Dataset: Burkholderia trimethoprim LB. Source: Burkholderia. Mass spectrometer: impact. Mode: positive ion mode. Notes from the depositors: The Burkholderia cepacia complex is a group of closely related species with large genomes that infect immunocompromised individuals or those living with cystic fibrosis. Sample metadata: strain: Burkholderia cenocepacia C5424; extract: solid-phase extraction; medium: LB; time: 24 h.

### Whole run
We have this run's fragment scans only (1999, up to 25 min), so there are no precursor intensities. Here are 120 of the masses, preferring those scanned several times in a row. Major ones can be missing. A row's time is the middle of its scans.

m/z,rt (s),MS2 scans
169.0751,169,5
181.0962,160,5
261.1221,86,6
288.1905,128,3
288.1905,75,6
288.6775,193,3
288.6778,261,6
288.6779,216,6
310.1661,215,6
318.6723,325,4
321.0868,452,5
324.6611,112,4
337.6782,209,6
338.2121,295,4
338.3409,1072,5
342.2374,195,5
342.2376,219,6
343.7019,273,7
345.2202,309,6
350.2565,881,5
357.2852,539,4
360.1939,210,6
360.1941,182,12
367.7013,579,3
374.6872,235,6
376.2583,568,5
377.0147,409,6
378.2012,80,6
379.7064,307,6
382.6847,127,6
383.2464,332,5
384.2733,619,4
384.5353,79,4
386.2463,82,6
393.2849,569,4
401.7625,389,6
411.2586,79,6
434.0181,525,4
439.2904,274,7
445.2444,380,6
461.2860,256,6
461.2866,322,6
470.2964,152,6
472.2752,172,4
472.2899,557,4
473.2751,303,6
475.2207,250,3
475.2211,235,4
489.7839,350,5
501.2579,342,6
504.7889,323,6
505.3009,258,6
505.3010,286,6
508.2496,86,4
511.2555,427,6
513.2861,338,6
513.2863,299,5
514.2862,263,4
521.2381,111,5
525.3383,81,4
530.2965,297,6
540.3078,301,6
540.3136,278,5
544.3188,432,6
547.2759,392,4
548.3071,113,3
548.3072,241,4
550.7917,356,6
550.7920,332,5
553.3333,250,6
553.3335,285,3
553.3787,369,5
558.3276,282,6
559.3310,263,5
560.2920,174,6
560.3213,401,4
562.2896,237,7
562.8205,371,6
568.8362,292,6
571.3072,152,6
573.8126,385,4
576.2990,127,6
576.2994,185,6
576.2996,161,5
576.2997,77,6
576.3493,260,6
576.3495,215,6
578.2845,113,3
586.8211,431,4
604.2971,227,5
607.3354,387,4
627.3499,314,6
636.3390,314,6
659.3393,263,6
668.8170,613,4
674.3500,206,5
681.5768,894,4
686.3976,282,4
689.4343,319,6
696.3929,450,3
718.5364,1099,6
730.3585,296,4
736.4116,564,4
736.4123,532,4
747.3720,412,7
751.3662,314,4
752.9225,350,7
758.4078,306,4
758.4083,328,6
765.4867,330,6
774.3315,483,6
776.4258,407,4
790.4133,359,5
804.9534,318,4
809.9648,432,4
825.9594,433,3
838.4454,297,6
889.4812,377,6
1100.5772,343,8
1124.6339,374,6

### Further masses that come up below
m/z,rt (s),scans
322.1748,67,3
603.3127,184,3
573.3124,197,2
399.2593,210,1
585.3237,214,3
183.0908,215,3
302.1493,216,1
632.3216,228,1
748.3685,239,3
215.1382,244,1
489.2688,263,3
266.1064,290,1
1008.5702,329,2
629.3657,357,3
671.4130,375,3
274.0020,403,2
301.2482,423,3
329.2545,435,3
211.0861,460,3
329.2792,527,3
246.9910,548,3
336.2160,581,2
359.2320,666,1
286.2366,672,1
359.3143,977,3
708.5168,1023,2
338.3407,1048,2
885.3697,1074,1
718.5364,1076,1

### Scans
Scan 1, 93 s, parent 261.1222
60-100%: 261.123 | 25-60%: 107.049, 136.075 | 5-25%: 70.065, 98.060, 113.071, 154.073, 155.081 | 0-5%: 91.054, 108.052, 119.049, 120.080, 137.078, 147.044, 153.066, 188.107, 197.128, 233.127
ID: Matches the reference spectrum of cyclo(tyrosyl-prolyl). Formula C14H16N2O3, ion [M+H]+, structure O=C1C(Cc2ccc(O)cc2)N=C(O)C2CCCN12. Compound class: Carboxylic acids and derivatives.
Peak formulas, by exact mass: 261.123 precursor; 233.127 C13H17N2O2+ (loss of CO); 188.107 C12H14NO+ (loss of C2H3NO2); 155.081 C7H11N2O2+ from *C1N=C(O)C2CCCN2C1=O; 154.073 C7H10N2O2+•; 153.066 C7H9N2O2+ from *C1N=C(O)C2CCCN2C1=O; 147.044 C9H7O2+; 136.075 C8H10NO+ tyrosine immonium; 119.049 C8H7O+; 113.071 C5H9N2O+; 107.049 C7H7O+ hydroxybenzyl; 98.060 C5H8NO+; 91.054 C7H7+ benzyl/tropylium; 70.065 C4H8N+ pyrrolinium (proline/pyrrolidine immonium)

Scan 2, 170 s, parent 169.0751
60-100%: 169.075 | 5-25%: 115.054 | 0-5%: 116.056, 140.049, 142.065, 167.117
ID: Tentatively Norharman, c1ccc2c(c1)[nH]c1cnccc12 (C11H8N2, [M+H]+). Class: Indoles and derivatives.
Ranked candidates for C11H8N2 [M+H]+: 0.55 Norharman, c1ccc2c(c1)[nH]c1cnccc12; 0.04 5-Carboline, c1ccc2c(c1)[nH]c1ccncc12; 0.41 not listed
Peak formulas, by exact mass: 169.075 precursor; 142.065 C10H8N+ (loss of HCN); 140.049 C10H6N+ (loss of CH3N); 115.054 C9H7+ (loss of C2H2N2)

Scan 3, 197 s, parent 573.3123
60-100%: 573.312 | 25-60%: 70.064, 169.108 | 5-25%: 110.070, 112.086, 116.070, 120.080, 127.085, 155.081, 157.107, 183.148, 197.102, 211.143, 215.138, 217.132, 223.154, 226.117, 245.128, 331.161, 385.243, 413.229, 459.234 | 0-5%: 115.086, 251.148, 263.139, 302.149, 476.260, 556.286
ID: Tentatively NC(N)=NCCCC(N)C(=O)NCC(=O)N1CCCC1C(=O)NC(Cc1ccccc1)C(=O)N1CCCC1C(=O)O or a related isomer (C27H40N8O6, [M+H]+). Class: Polypeptides.
Peak formulas, by exact mass: 573.312 precursor; 556.286 C27H38N7O6+ (loss of NH3); 476.260 C22H34N7O5+ (loss of C5H7NO); 459.234 C22H31N6O5+; 302.149 C16H20N3O3+; 245.128 C14H17N2O2+; 226.117 C10H16N3O3+; 217.132 C13H17N2O+; 215.138 C10H19N2O3+; 211.143 C11H19N2O2+; 169.108 C7H13N4O+; 157.107 C6H13N4O+; 155.081 C7H11N2O2+; 127.085 C6H11N2O+; 120.080 C8H10N+; 116.070 C5H10NO2+; 115.086 C5H11N2O+; 112.086 C5H10N3+; 110.070 C5H8N3+; 70.064 C4H8N+

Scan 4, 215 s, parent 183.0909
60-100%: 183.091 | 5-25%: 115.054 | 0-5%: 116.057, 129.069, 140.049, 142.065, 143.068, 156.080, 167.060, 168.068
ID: Neutral formula C12H10N2 ([M+H]+); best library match Harman, SMILES Cc1nccc2c1[nH]c1ccccc12. Belongs to Harmala alkaloids.
Peak formulas, by exact mass: 183.091 precursor; 168.068 C11H8N2+•; 167.060 C11H7N2+ (loss of CH4); 156.080 C11H10N+ (loss of HCN); 142.065 C10H8N+ (loss of C2H3N); 140.049 C10H6N+ (loss of C2H5N); 129.069 C10H9+ (loss of C2H2N2); 115.054 C9H7+ (loss of C3H4N2)

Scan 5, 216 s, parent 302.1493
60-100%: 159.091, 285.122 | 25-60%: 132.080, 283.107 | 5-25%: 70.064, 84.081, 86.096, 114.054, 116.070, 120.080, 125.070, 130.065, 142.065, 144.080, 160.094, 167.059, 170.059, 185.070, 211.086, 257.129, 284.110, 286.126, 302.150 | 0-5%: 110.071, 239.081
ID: Level 3: C16H19N3O3 | [M+H]+ | trp-pro or isomer | NC(Cc1c[nH]c2ccccc12)C(=O)N1CCCC1C(=O)O. (Carboxylic acids and derivatives).
Peak formulas, by exact mass: 302.150 precursor; 285.122 C16H17N2O3+ (loss of NH3); 170.059 C11H8NO+; 159.091 C10H11N2+; 144.080 C10H10N+; 132.080 C9H10N+

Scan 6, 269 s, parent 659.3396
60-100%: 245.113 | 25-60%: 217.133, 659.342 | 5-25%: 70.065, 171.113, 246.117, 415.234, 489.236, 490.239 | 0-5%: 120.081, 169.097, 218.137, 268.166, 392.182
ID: Likely CC(NC(=O)C(N)C(C)C)C(=O)N1CCCC1C(=O)NC(Cc1ccccc1)C(=O)N1CCCC1C(=O)NC(CCC(=O)O)C(=O)O or a close isomer (C32H46N6O9, [M+H]+). Class: Carboxylic acids and derivatives.
Peak formulas, by exact mass: 659.342 precursor; 489.236 C29H33N2O5+; 217.133 C13H17N2O+; 171.113 C8H15N2O2+; 169.097 C8H13N2O2+; 70.065 C4H8N+

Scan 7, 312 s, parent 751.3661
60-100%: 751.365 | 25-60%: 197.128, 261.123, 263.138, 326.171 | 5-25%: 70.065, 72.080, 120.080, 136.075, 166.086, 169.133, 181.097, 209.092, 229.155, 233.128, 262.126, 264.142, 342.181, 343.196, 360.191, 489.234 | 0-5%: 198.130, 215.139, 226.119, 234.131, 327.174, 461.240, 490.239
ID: Likely CC(C)C(NC(=O)C1CCCN1C(=O)C(N)Cc1ccc(O)cc1)C(=O)NC(CCC(=O)O)C(=O)N1CCCC1C(=O)NC(Cc1ccccc1)C(=O)O or a close isomer (C38H50N6O10, [M+H]+).
Peak formulas, by exact mass: 751.365 precursor; 263.138 C14H19N2O3+; 261.123 C14H17N2O3+; 233.128 C13H17N2O2+; 215.139 C10H19N2O3+; 209.092 C10H13N2O3+; 197.128 C10H17N2O2+; 181.097 C9H13N2O2+; 169.133 C9H17N2O+; 166.086 C9H12NO2+; 136.075 C8H10NO+; 120.080 C8H10N+; 72.080 C4H10N+; 70.065 C4H8N+

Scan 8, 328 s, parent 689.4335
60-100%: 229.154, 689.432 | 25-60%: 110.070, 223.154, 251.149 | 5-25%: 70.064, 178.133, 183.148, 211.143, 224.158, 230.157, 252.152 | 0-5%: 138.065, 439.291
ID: Tentatively CC(C)CC(NC(=O)C1CCCN1C(=O)C(CC(C)C)NC(=O)C1CCCN1C(=O)C(CC(C)C)NC(=O)C(N)Cc1cnc[nH]1)C(=O)O or a related isomer (C34H56N8O7, [M+H]+).
Ranked candidates for C34H56N8O7 [M+H]+: 0.31 CC(C)CC(NC(=O)C1CCCN1C(=O)C(CC(C)C)NC(=O)C1CCCN1C(=O)C(CC(C)C)NC(=O)C(N)Cc1cnc[nH]1)C(=O)O; 0.04 CC(C)CC(N)C(=O)NC(Cc1cnc[nH]1)C(=O)NC(CC(C)C)C(=O)N1CCCC1C(=O)NC(CC(C)C)C(=O)N1CCCC1C(=O)O; 0.65 not listed
Peak formulas, by exact mass: 689.432 precursor; 251.149 C12H19N4O2+; 211.143 C11H19N2O2+; 178.133 C10H16N3+; 138.065 C6H8N3O+; 110.070 C5H8N3+; 70.064 C4H8N+

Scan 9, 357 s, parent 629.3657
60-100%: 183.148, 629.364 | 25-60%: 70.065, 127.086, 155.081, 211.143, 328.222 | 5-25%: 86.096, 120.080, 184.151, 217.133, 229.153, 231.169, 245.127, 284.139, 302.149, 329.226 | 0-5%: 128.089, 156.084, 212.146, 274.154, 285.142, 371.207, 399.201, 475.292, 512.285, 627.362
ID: Tentatively CCC(C)C(NC(=O)C1CCCN1C(=O)C(Cc1ccccc1)NC(=O)C1CCCN1C(=O)CN)C(=O)NC(C(=O)O)C(C)C or a related isomer (C32H48N6O7, [M+H]+). Class: Polypeptides.
Ranked candidates for C32H48N6O7 [M+H]+: 0.26 CCC(C)C(NC(=O)C1CCCN1C(=O)C(Cc1ccccc1)NC(=O)C1CCCN1C(=O)CN)C(=O)NC(C(=O)O)C(C)C; 0.07 CC(C)CC(NC(=O)C1CCCN1C(=O)C(Cc1ccccc1)NC(=O)C1CCCN1C(=O)CN)C(=O)NC(C(=O)O)C(C)C (in silico); 0.67 not listed
Peak formulas, by exact mass: 512.285 C27H38N5O5+; 399.201 C21H27N4O4+; 328.222 C16H30N3O4+; 302.149 C16H20N3O3+; 284.139 C16H18N3O2+; 274.154 C15H20N3O2+; 245.127 C14H17N2O2+; 231.169 C11H23N2O3+; 217.133 C13H17N2O+; 211.143 C11H19N2O2+; 155.081 C7H11N2O2+; 127.086 C6H11N2O+; 120.080 C8H10N+; 86.096 C5H12N+; 70.065 C4H8N+

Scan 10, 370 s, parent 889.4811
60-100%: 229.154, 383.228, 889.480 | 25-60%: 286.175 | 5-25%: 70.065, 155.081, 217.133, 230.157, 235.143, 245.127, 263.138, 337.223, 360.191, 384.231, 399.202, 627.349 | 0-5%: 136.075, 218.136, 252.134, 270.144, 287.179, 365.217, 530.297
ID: Tentatively CCC(C)C(NC(=O)C1CCCN1C(=O)CNC(=O)C1CCCN1C(=O)C(Cc1ccccc1)NC(=O)C1CCCN1C(=O)C(Cc1ccc(O)cc1)NC(=O)C(N)C(C)C)C(=O)O or a related isomer (C46H64N8O10, [M+H]+). Class: Carboxylic acids and derivatives.
Ranked candidates for C46H64N8O10 [M+H]+: 0.35 CCC(C)C(NC(=O)C1CCCN1C(=O)CNC(=O)C1CCCN1C(=O)C(Cc1ccccc1)NC(=O)C1CCCN1C(=O)C(Cc1ccc(O)cc1)NC(=O)C(N)C(C)C)C(=O)O; 0.03 CCC(C)C(NC(=O)C1CCCN1C(=O)CNC(=O)C1CCCN1C(=O)C(Cc1ccccc1)NC(=O)C1CCCN1C(=O)C(NC(=O)C(N)Cc1ccc(O)cc1)C(C)C)C(=O)O (in silico); 0.62 not listed
Peak formulas, by exact mass: 889.480 precursor; 263.138 C14H19N2O3+; 245.127 C14H17N2O2+; 235.143 C13H19N2O2+; 217.133 C13H17N2O+; 155.081 C7H11N2O2+; 136.075 C8H10NO+; 70.065 C4H8N+

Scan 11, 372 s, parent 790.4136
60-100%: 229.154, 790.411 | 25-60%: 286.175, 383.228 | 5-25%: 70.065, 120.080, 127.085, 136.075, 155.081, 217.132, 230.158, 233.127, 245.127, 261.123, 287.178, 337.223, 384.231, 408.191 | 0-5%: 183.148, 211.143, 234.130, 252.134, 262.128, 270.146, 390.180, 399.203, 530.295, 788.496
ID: Likely CCC(C)C(NC(=O)C1CCCN1C(=O)CNC(=O)C1CCCN1C(=O)C(Cc1ccccc1)NC(=O)C1CCCN1C(=O)C(N)Cc1ccc(O)cc1)C(=O)O or a close isomer (C41H55N7O9, [M+H]+).
Peak formulas, by exact mass: 790.411 precursor; 261.123 C14H17N2O3+; 245.127 C14H17N2O2+; 233.127 C13H17N2O2+; 217.132 C13H17N2O+; 155.081 C7H11N2O2+; 136.075 C8H10NO+; 127.085 C6H11N2O+; 120.080 C8H10N+; 70.065 C4H8N+

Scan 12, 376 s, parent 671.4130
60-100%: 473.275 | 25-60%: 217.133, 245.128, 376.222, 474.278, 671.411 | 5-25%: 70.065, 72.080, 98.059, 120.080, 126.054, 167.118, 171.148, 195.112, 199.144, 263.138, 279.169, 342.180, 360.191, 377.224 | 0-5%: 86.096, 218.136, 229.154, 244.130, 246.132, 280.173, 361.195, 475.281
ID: Tentatively CC(C)CC(NC(=O)C(Cc1ccccc1)NC(=O)C1CCCN1C(=O)C1CCCN1C(=O)C(NC(=O)C(N)C(C)C)C(C)C)C(=O)O or a related isomer (C35H54N6O7, [M+H]+). Class: Polypeptides.
Ranked candidates for C35H54N6O7 [M+H]+: 0.34 CC(C)CC(NC(=O)C(Cc1ccccc1)NC(=O)C1CCCN1C(=O)C1CCCN1C(=O)C(NC(=O)C(N)C(C)C)C(C)C)C(=O)O; 0.05 CCC(C)C(NC(=O)C(Cc1ccccc1)NC(=O)C1CCCN1C(=O)C1CCCN1C(=O)C(NC(=O)C(N)C(C)C)C(C)C)C(=O)O (in silico); 0.61 not listed
Peak formulas, by exact mass: 671.411 precursor; 473.275 C25H37N4O5+; 360.191 C19H26N3O4+; 342.180 C19H24N3O3+; 279.169 C15H23N2O3+; 263.138 C14H19N2O3+; 245.128 C14H17N2O2+; 217.133 C13H17N2O+; 199.144 C10H19N2O2+; 195.112 C10H15N2O2+; 171.148 C9H19N2O+; 167.118 C9H15N2O+; 126.054 C6H8NO2+; 120.080 C8H10N+; 98.059 C5H8NO+; 72.080 C4H10N+; 70.065 C4H8N+

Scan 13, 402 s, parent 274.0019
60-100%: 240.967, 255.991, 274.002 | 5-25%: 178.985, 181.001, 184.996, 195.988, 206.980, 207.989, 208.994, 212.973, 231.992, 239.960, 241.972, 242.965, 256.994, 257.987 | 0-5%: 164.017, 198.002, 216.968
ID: Formula C10H11NO2S3, ion [M+H]+. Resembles 7-hydroxy-5,8-bis(methylsulanyl)-4H-1,4-benzothiazin-3-one (CSc1cc(O)c(SC)c2c1NC(=O)CS2) but not peak for peak; possibly an isomer. Compound class: Organoheterocyclic compounds > Benzothiazines.
Peak formulas, by exact mass: 274.002 precursor; 255.991 C10H10NOS3+ (loss of H2O); 240.967 C9H7NOS3+•; 239.960 C9H6NOS3+; 198.002 C8H8NOS2+ (loss of C2H4OS); 195.988 C8H6NOS2+ (loss of C2H6OS); 181.001 C8H7NS2+•

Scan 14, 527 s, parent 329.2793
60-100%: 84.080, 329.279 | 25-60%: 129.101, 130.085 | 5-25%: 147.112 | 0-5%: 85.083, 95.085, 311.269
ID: Tentatively Lauroyl Lysine, CCCCCCCCCCCC(=O)NCCCCC(N)C(=O)O or a related isomer (C18H36N2O3, [M+H]+). Class: Carboxylic acids and derivatives.
Peak formulas, by exact mass: 329.279 precursor; 147.112 C6H15N2O2+; 130.085 C6H12NO2+; 129.101 C6H13N2O+; 95.085 C7H11+; 84.080 C5H10N+

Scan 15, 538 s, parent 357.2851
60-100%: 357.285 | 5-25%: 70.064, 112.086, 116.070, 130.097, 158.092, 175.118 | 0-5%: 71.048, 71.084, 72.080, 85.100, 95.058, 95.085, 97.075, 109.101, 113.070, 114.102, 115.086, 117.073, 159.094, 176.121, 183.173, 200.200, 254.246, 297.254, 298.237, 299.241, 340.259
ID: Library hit: Arg-C12:0; C18H36N4O3; [M+H]+; CCCCCCCCCCCC(=O)NC(CCCN=C(N)N)C(=O)O. Chain, branch and double-bond positions are not determined. (Organic acids and derivatives > Carboxylic acids and derivatives).
Peak formulas, by exact mass: 357.285 precursor; 340.259 C18H34N3O3+ (loss of NH3); 298.237 C17H32NO3+ (loss of CH5N3); 254.246 C16H32NO+; 200.200 C12H26NO+; 183.173 C12H23O+; 175.118 C6H15N4O2+; 158.092 C6H12N3O2+; 130.097 C5H12N3O+; 116.070 C5H10NO2+; 115.086 C5H11N2O+; 114.102 C5H12N3+; 113.070 C5H9N2O+; 112.086 C5H10N3+; 109.101 C8H13+; 97.075 C5H9N2+; 95.085 C7H11+; 85.100 C6H13+; 72.080 C4H10N+; 71.084 C5H11+; 71.048 C4H7O+; 70.064 C4H8N+

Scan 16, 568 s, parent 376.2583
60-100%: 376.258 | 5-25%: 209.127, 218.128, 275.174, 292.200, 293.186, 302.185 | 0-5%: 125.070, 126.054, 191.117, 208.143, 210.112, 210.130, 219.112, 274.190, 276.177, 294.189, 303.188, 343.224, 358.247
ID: [M+H]+ of C21H33N3O3, probably CC(C)(C)C(=O)Nc1cc(NC(=O)C(C)(C)C)cc(NC(=O)C(C)(C)C)c1. Class: Benzene and substituted derivatives.
Ranked candidates for C21H33N3O3 [M+H]+: 0.71 CC(C)(C)C(=O)Nc1cc(NC(=O)C(C)(C)C)cc(NC(=O)C(C)(C)C)c1; 0.29 not listed
Peak formulas, by exact mass: 376.258 precursor; 302.185 C17H24N3O2+ (loss of C4H10O); 293.186 C16H25N2O3+ (loss of C5H9N); 292.200 C16H26N3O2+ from *Nc1cc(NC(=O)C(C)(C)C)cc(NC(=O)C(C)(C)C)c1; 275.174 C16H23N2O2+ from *c1cc(NC(=O)C(C)(C)C)cc(NC(=O)C(C)(C)C)c1; 274.190 C16H24N3O+; 219.112 C12H15N2O2+; 218.128 C12H16N3O+; 210.112 C11H16NO3+; 209.127 C11H17N2O2+; 208.143 C11H18N3O+; 191.117 C11H15N2O+; 126.054 C6H8NO2+; 125.070 C6H9N2O+

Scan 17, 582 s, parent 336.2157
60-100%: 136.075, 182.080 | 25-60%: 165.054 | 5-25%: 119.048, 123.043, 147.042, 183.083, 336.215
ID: Level 2: C10:0 N-Acyl Tyrosine | C19H29NO4 | [M+H]+ | CCCCCCCCCC(=O)NC(Cc1ccc(O)cc1)C(=O)O. Class: Organic acids and derivatives / Carboxylic acids and derivatives.
Peak formulas, by exact mass: 336.215 precursor; 182.080 C9H12NO3+ from *NC(Cc1ccc(O)cc1)C(=O)O; 165.054 C9H9O3+ from *C(Cc1ccc(O)cc1)C(=O)O; 147.042 C9H7O2+; 136.075 C8H10NO+ tyrosine immonium; 123.043 C7H7O2+; 119.048 C8H7O+

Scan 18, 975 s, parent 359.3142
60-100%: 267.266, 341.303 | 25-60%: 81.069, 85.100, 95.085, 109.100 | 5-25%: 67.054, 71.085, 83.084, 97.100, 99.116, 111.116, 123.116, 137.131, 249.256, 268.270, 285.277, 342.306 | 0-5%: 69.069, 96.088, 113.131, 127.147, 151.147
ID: C21H42O4, seen as [M+H]+: MG 18:0. The spectrum gives chain length, not branching or attachment site. Class: monoacylglycerol.
Peak formulas, by exact mass: 341.303 C21H41O3+ (loss of H2O); 285.277 C18H37O2+ (loss of C3H6O2); 267.266 C18H35O+ (loss of C3H8O3); 249.256 C18H33+; 151.147 C11H19+; 137.131 C10H17+; 123.116 C9H15+; 111.116 C8H15+; 109.100 C8H13+; 99.116 C7H15+; 97.100 C7H13+; 95.085 C7H11+; 85.100 C6H13+; 83.084 C6H11+; 81.069 C6H9+; 71.085 C5H11+; 69.069 C5H9+; 67.054 C5H7+

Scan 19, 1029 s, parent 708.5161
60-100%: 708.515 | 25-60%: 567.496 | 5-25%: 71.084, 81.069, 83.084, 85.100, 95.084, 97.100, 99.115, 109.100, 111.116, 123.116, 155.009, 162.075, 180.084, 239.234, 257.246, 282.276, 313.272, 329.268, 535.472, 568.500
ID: [M+H]+ of PE 32:0;O, C37H74NO9P.
Peak formulas, by exact mass: 708.515 precursor; 567.496 C35H67O5+; 535.472 C34H63O4+; 329.268 C19H37O4+; 313.272 C19H37O3+; 282.276 C18H36NO+; 257.246 C16H33O2+; 239.234 C16H31O+; 162.075 C6H12NO4+; 155.009 C3H8O5P+; 123.116 C9H15+; 111.116 C8H15+; 109.100 C8H13+; 97.100 C7H13+; 95.084 C7H11+; 85.100 C6H13+; 83.084 C6H11+; 81.069 C6H9+; 71.084 C5H11+

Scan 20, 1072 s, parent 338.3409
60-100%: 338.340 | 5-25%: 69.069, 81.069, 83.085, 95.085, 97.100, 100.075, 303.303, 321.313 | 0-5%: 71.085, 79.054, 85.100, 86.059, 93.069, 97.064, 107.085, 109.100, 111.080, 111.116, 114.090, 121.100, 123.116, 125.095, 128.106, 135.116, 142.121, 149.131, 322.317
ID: [M+H]+ of FA 22:1 amide, C22H43NO; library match, given at the level the spectrum supports. Class: fatty acid amide.
Peak formulas, by exact mass: 338.340 precursor; 321.313 C22H41O+ (loss of NH3); 303.303 C22H39+ (loss of H2O + NH3); 149.131 C11H17+; 142.121 C8H16NO+; 135.116 C10H15+; 128.106 C7H14NO+; 125.095 C8H13O+; 123.116 C9H15+; 121.100 C9H13+; 114.090 C6H12NO+; 111.116 C8H15+; 111.080 C7H11O+; 109.100 C8H13+; 107.085 C8H11+; 100.075 C5H10NO+; 97.100 C7H13+; 97.064 C6H9O+; 95.085 C7H11+; 93.069 C7H9+; 86.059 C4H8NO+; 85.100 C6H13+; 83.085 C6H11+; 81.069 C6H9+

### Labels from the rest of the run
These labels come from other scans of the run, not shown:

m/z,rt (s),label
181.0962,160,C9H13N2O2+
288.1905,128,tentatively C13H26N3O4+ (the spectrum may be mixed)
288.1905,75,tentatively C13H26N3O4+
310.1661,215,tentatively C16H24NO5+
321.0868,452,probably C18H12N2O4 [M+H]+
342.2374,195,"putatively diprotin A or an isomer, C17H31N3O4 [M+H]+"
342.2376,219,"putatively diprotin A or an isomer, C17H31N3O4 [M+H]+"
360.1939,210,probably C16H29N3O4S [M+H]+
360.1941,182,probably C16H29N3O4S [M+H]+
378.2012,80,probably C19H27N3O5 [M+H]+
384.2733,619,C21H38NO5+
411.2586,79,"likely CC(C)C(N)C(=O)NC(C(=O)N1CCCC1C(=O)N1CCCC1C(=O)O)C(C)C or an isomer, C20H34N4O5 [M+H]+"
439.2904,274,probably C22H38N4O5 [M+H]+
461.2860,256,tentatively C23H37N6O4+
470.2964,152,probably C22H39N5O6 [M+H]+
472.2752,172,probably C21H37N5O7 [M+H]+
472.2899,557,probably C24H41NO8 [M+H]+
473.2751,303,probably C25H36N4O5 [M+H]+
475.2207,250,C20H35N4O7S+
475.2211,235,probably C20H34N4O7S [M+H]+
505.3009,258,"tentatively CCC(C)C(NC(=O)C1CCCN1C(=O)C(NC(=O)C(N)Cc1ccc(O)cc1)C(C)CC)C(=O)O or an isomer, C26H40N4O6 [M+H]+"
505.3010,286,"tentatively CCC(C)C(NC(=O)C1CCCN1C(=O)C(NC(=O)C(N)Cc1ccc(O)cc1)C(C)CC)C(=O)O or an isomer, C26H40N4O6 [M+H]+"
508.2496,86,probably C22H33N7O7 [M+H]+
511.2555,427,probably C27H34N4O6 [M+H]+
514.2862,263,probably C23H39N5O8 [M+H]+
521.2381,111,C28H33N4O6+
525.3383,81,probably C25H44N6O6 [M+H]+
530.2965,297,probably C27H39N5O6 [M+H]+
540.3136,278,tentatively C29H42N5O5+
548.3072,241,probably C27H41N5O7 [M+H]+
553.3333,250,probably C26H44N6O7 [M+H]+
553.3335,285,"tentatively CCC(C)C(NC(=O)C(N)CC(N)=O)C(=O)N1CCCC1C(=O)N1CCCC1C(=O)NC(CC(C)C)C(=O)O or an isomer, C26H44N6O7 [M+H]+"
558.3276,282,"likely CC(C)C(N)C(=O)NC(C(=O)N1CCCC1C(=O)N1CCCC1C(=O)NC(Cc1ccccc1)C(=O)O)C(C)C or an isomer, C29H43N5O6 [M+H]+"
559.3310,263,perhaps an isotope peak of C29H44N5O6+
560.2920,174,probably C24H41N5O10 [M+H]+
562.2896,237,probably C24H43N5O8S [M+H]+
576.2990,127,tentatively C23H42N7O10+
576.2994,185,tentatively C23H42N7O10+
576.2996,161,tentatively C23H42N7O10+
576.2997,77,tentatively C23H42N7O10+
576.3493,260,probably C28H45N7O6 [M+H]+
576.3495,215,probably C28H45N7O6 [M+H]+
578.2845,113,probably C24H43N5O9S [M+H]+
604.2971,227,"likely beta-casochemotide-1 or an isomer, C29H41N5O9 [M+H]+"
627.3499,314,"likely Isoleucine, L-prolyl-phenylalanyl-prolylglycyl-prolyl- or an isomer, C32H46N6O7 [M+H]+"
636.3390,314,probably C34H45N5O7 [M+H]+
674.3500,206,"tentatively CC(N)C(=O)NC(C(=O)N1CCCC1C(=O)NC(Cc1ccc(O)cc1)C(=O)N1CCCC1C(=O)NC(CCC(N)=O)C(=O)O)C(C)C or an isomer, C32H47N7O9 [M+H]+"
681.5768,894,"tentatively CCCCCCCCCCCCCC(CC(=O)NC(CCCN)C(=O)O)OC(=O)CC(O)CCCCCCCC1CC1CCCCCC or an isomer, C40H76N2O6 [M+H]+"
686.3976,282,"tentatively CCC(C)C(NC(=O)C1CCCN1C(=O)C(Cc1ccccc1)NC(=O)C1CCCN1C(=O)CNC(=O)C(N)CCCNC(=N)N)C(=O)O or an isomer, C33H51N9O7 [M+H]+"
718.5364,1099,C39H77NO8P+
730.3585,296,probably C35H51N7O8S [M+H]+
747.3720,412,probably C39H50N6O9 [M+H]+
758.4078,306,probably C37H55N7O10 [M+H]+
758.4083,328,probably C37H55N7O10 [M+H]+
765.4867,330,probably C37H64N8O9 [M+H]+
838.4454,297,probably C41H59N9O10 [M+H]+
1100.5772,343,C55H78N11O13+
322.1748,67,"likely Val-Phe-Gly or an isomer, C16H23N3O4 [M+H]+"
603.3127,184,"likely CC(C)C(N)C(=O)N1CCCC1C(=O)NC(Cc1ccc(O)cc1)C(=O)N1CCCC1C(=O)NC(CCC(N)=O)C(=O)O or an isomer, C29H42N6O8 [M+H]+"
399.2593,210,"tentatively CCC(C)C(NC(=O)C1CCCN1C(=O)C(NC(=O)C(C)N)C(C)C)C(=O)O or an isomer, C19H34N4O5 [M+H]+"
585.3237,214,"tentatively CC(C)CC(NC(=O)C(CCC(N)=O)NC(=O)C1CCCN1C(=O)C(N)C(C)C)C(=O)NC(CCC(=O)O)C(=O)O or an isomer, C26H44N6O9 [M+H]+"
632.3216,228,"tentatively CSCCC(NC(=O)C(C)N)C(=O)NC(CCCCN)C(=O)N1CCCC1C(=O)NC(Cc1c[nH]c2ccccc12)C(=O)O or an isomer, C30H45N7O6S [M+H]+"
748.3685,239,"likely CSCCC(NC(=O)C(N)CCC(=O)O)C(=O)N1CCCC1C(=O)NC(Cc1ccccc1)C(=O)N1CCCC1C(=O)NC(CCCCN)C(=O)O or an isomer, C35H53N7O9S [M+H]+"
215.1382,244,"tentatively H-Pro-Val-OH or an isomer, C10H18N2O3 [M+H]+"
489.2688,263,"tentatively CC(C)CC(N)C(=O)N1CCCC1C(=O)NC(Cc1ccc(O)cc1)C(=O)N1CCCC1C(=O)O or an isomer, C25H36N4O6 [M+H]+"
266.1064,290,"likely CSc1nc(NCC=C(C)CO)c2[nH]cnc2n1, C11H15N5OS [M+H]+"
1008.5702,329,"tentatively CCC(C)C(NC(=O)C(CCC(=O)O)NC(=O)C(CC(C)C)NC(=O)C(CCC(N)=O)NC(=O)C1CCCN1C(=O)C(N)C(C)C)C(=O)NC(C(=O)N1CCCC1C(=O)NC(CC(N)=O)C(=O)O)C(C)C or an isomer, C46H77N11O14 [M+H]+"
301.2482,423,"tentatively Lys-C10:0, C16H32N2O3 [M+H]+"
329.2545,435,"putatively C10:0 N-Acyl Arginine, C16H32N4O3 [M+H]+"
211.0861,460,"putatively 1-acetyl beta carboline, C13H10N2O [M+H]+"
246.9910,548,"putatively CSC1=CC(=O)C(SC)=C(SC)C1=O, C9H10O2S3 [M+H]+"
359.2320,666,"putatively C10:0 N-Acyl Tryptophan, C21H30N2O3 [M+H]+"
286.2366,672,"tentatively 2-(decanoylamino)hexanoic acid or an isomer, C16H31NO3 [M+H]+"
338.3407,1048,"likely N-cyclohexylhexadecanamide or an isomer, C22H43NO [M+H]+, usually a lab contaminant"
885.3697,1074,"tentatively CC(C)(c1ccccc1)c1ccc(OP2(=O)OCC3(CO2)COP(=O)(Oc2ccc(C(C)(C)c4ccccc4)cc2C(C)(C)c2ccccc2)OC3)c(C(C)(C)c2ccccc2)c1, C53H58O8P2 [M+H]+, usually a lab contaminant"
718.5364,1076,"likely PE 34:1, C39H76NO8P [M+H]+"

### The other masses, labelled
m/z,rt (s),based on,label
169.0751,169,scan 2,"tentatively Norharman, C11H8N2 [M+H]+"
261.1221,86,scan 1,"putatively cyclo(tyrosyl-prolyl), C14H16N2O3 [M+H]+"
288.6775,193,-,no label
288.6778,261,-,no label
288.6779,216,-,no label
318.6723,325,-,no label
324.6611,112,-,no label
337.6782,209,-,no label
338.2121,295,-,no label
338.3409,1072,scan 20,"putatively FA 22:1 amide, C22H43NO [M+H]+, usually a lab contaminant"
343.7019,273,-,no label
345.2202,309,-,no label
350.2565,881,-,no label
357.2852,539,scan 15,"putatively Arg-C12:0 or an isomer, C18H36N4O3 [M+H]+"
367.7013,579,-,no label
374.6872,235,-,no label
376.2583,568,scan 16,"likely CC(C)(C)C(=O)Nc1cc(NC(=O)C(C)(C)C)cc(NC(=O)C(C)(C)C)c1, C21H33N3O3 [M+H]+, usually a lab contaminant"
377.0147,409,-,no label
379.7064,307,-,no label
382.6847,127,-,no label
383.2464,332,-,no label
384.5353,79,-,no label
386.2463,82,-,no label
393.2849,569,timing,"probably [M+NH4]+ of the molecule that gives 376.2583 (C21H33N3O3), usually a lab contaminant"
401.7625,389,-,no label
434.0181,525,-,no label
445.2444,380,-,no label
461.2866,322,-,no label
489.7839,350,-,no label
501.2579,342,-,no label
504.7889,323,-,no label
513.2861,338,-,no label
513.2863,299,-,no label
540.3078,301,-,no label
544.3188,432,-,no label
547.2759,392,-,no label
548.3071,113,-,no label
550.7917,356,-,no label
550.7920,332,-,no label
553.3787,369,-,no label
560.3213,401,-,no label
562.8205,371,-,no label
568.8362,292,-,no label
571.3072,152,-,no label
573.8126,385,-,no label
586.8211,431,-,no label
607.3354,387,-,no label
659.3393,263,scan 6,"likely CC(NC(=O)C(N)C(C)C)C(=O)N1CCCC1C(=O)NC(Cc1ccccc1)C(=O)N1CCCC1C(=O)NC(CCC(=O)O)C(=O)O or an isomer, C32H46N6O9 [M+H]+"
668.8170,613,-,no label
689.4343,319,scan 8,"tentatively CC(C)CC(NC(=O)C1CCCN1C(=O)C(CC(C)C)NC(=O)C1CCCN1C(=O)C(CC(C)C)NC(=O)C(N)Cc1cnc[nH]1)C(=O)O or an isomer, C34H56N8O7 [M+H]+"
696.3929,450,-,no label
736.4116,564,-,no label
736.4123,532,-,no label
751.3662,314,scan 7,"likely CC(C)C(NC(=O)C1CCCN1C(=O)C(N)Cc1ccc(O)cc1)C(=O)NC(CCC(=O)O)C(=O)N1CCCC1C(=O)NC(Cc1ccccc1)C(=O)O or an isomer, C38H50N6O10 [M+H]+"
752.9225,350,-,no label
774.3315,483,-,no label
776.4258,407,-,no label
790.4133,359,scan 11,"likely CCC(C)C(NC(=O)C1CCCN1C(=O)CNC(=O)C1CCCN1C(=O)C(Cc1ccccc1)NC(=O)C1CCCN1C(=O)C(N)Cc1ccc(O)cc1)C(=O)O or an isomer, C41H55N7O9 [M+H]+"
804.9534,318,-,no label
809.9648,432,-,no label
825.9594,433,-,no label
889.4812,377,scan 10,"tentatively CCC(C)C(NC(=O)C1CCCN1C(=O)CNC(=O)C1CCCN1C(=O)C(Cc1ccccc1)NC(=O)C1CCCN1C(=O)C(Cc1ccc(O)cc1)NC(=O)C(N)C(C)C)C(=O)O or an isomer, C46H64N8O10 [M+H]+"
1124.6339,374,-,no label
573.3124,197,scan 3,"tentatively NC(N)=NCCCC(N)C(=O)NCC(=O)N1CCCC1C(=O)NC(Cc1ccccc1)C(=O)N1CCCC1C(=O)O or an isomer, C27H40N8O6 [M+H]+"
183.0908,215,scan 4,"putatively Harman, C12H10N2 [M+H]+"
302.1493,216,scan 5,"tentatively trp-pro or an isomer, C16H19N3O3 [M+H]+"
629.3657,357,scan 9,"tentatively CCC(C)C(NC(=O)C1CCCN1C(=O)C(Cc1ccccc1)NC(=O)C1CCCN1C(=O)CN)C(=O)NC(C(=O)O)C(C)C or an isomer, C32H48N6O7 [M+H]+"
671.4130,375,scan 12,"tentatively CC(C)CC(NC(=O)C(Cc1ccccc1)NC(=O)C1CCCN1C(=O)C1CCCN1C(=O)C(NC(=O)C(N)C(C)C)C(C)C)C(=O)O or an isomer, C35H54N6O7 [M+H]+"
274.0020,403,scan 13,"tentatively 7-hydroxy-5,8-bis(methylsulanyl)-4H-1,4-benzothiazin-3-one or an isomer, C10H11NO2S3 [M+H]+"
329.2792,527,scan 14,"tentatively Lauroyl Lysine or an isomer, C18H36N2O3 [M+H]+"
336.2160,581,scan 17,"putatively C10:0 N-Acyl Tyrosine, C19H29NO4 [M+H]+"
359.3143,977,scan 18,"putatively MG 18:0, C21H42O4 [M+H]+"
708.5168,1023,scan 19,"PE 32:0;O, C37H74NO9P [M+H]+"

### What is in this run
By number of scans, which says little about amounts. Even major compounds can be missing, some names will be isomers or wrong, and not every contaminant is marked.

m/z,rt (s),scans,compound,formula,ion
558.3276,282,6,likely CC(C)C(N)C(=O)NC(C(=O)N1CCCC1C(=O)N1CCCC1C(=O)NC(Cc1ccccc1)C(=O)O)C(C)C or an isomer,C29H43N5O6,[M+H]+
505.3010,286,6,tentatively CCC(C)C(NC(=O)C1CCCN1C(=O)C(NC(=O)C(N)Cc1ccc(O)cc1)C(C)CC)C(=O)O or an isomer,C26H40N4O6,[M+H]+
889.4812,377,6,tentatively CCC(C)C(NC(=O)C1CCCN1C(=O)CNC(=O)C1CCCN1C(=O)C(Cc1ccccc1)NC(=O)C1CCCN1C(=O)C(Cc1ccc(O)cc1)NC(=O)C(N)C(C)C)C(=O)O or an isomer,C46H64N8O10,[M+H]+
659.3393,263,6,likely CC(NC(=O)C(N)C(C)C)C(=O)N1CCCC1C(=O)NC(Cc1ccccc1)C(=O)N1CCCC1C(=O)NC(CCC(=O)O)C(=O)O or an isomer,C32H46N6O9,[M+H]+
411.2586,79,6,likely CC(C)C(N)C(=O)NC(C(=O)N1CCCC1C(=O)N1CCCC1C(=O)O)C(C)C or an isomer,C20H34N4O5,[M+H]+
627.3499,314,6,"likely Isoleucine, L-prolyl-phenylalanyl-prolylglycyl-prolyl- or an isomer",C32H46N6O7,[M+H]+
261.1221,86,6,putatively cyclo(tyrosyl-prolyl),C14H16N2O3,[M+H]+
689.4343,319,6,tentatively CC(C)CC(NC(=O)C1CCCN1C(=O)C(CC(C)C)NC(=O)C1CCCN1C(=O)C(CC(C)C)NC(=O)C(N)Cc1cnc[nH]1)C(=O)O or an isomer,C34H56N8O7,[M+H]+
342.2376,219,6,putatively diprotin A or an isomer,C17H31N3O4,[M+H]+
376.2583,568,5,"likely CC(C)(C)C(=O)Nc1cc(NC(=O)C(C)(C)C)cc(NC(=O)C(C)(C)C)c1, usually a lab contaminant",C21H33N3O3,[M+H]+
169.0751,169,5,tentatively Norharman,C11H8N2,[M+H]+
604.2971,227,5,likely beta-casochemotide-1 or an isomer,C29H41N5O9,[M+H]+
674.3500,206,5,tentatively CC(N)C(=O)NC(C(=O)N1CCCC1C(=O)NC(Cc1ccc(O)cc1)C(=O)N1CCCC1C(=O)NC(CCC(N)=O)C(=O)O)C(C)C or an isomer,C32H47N7O9,[M+H]+
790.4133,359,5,likely CCC(C)C(NC(=O)C1CCCN1C(=O)CNC(=O)C1CCCN1C(=O)C(Cc1ccccc1)NC(=O)C1CCCN1C(=O)C(N)Cc1ccc(O)cc1)C(=O)O or an isomer,C41H55N7O9,[M+H]+
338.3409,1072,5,"putatively FA 22:1 amide, usually a lab contaminant",C22H43NO,[M+H]+
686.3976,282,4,tentatively CCC(C)C(NC(=O)C1CCCN1C(=O)C(Cc1ccccc1)NC(=O)C1CCCN1C(=O)CNC(=O)C(N)CCCNC(=N)N)C(=O)O or an isomer,C33H51N9O7,[M+H]+
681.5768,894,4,tentatively CCCCCCCCCCCCCC(CC(=O)NC(CCCN)C(=O)O)OC(=O)CC(O)CCCCCCCC1CC1CCCCCC or an isomer,C40H76N2O6,[M+H]+
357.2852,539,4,putatively Arg-C12:0 or an isomer,C18H36N4O3,[M+H]+
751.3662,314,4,likely CC(C)C(NC(=O)C1CCCN1C(=O)C(N)Cc1ccc(O)cc1)C(=O)NC(CCC(=O)O)C(=O)N1CCCC1C(=O)NC(Cc1ccccc1)C(=O)O or an isomer,C38H50N6O10,[M+H]+
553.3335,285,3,tentatively CCC(C)C(NC(=O)C(N)CC(N)=O)C(=O)N1CCCC1C(=O)N1CCCC1C(=O)NC(CC(C)C)C(=O)O or an isomer,C26H44N6O7,[M+H]+
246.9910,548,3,putatively CSC1=CC(=O)C(SC)=C(SC)C1=O,C9H10O2S3,[M+H]+
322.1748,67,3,likely Val-Phe-Gly or an isomer,C16H23N3O4,[M+H]+
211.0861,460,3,putatively 1-acetyl beta carboline,C13H10N2O,[M+H]+
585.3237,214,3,tentatively CC(C)CC(NC(=O)C(CCC(N)=O)NC(=O)C1CCCN1C(=O)C(N)C(C)C)C(=O)NC(CCC(=O)O)C(=O)O or an isomer,C26H44N6O9,[M+H]+
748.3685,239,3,likely CSCCC(NC(=O)C(N)CCC(=O)O)C(=O)N1CCCC1C(=O)NC(Cc1ccccc1)C(=O)N1CCCC1C(=O)NC(CCCCN)C(=O)O or an isomer,C35H53N7O9S,[M+H]+
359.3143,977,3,putatively MG 18:0,C21H42O4,[M+H]+
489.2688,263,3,tentatively CC(C)CC(N)C(=O)N1CCCC1C(=O)NC(Cc1ccc(O)cc1)C(=O)N1CCCC1C(=O)O or an isomer,C25H36N4O6,[M+H]+
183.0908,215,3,putatively Harman,C12H10N2,[M+H]+
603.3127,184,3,likely CC(C)C(N)C(=O)N1CCCC1C(=O)NC(Cc1ccc(O)cc1)C(=O)N1CCCC1C(=O)NC(CCC(N)=O)C(=O)O or an isomer,C29H42N6O8,[M+H]+
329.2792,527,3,tentatively Lauroyl Lysine or an isomer,C18H36N2O3,[M+H]+
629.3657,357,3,tentatively CCC(C)C(NC(=O)C1CCCN1C(=O)C(Cc1ccccc1)NC(=O)C1CCCN1C(=O)CN)C(=O)NC(C(=O)O)C(C)C or an isomer,C32H48N6O7,[M+H]+
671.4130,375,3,tentatively CC(C)CC(NC(=O)C(Cc1ccccc1)NC(=O)C1CCCN1C(=O)C1CCCN1C(=O)C(NC(=O)C(N)C(C)C)C(C)C)C(=O)O or an isomer,C35H54N6O7,[M+H]+
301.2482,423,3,tentatively Lys-C10:0,C16H32N2O3,[M+H]+
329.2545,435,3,putatively C10:0 N-Acyl Arginine,C16H32N4O3,[M+H]+
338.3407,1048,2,"likely N-cyclohexylhexadecanamide or an isomer, usually a lab contaminant",C22H43NO,[M+H]+
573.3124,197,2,tentatively NC(N)=NCCCC(N)C(=O)NCC(=O)N1CCCC1C(=O)NC(Cc1ccccc1)C(=O)N1CCCC1C(=O)O or an isomer,C27H40N8O6,[M+H]+
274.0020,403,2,"tentatively 7-hydroxy-5,8-bis(methylsulanyl)-4H-1,4-benzothiazin-3-one or an isomer",C10H11NO2S3,[M+H]+
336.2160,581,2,putatively C10:0 N-Acyl Tyrosine,C19H29NO4,[M+H]+
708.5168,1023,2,PE 32:0;O,C37H74NO9P,[M+H]+
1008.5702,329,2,tentatively CCC(C)C(NC(=O)C(CCC(=O)O)NC(=O)C(CC(C)C)NC(=O)C(CCC(N)=O)NC(=O)C1CCCN1C(=O)C(N)C(C)C)C(=O)NC(C(=O)N1CCCC1C(=O)NC(CC(N)=O)C(=O)O)C(C)C or an isomer,C46H77N11O14,[M+H]+
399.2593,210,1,tentatively CCC(C)C(NC(=O)C1CCCN1C(=O)C(NC(=O)C(C)N)C(C)C)C(=O)O or an isomer,C19H34N4O5,[M+H]+
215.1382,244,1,tentatively H-Pro-Val-OH or an isomer,C10H18N2O3,[M+H]+
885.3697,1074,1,"tentatively CC(C)(c1ccccc1)c1ccc(OP2(=O)OCC3(CO2)COP(=O)(Oc2ccc(C(C)(C)c4ccccc4)cc2C(C)(C)c2ccccc2)OC3)c(C(C)(C)c2ccccc2)c1, usually a lab contaminant",C53H58O8P2,[M+H]+
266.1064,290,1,likely CSc1nc(NCC=C(C)CO)c2[nH]cnc2n1,C11H15N5OS,[M+H]+
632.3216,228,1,tentatively CSCCC(NC(=O)C(C)N)C(=O)NC(CCCCN)C(=O)N1CCCC1C(=O)NC(Cc1c[nH]c2ccccc12)C(=O)O or an isomer,C30H45N7O6S,[M+H]+
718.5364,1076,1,likely PE 34:1,C39H76NO8P,[M+H]+
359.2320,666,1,putatively C10:0 N-Acyl Tryptophan,C21H30N2O3,[M+H]+
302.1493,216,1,tentatively trp-pro or an isomer,C16H19N3O3,[M+H]+
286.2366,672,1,tentatively 2-(decanoylamino)hexanoic acid or an isomer,C16H31NO3,[M+H]+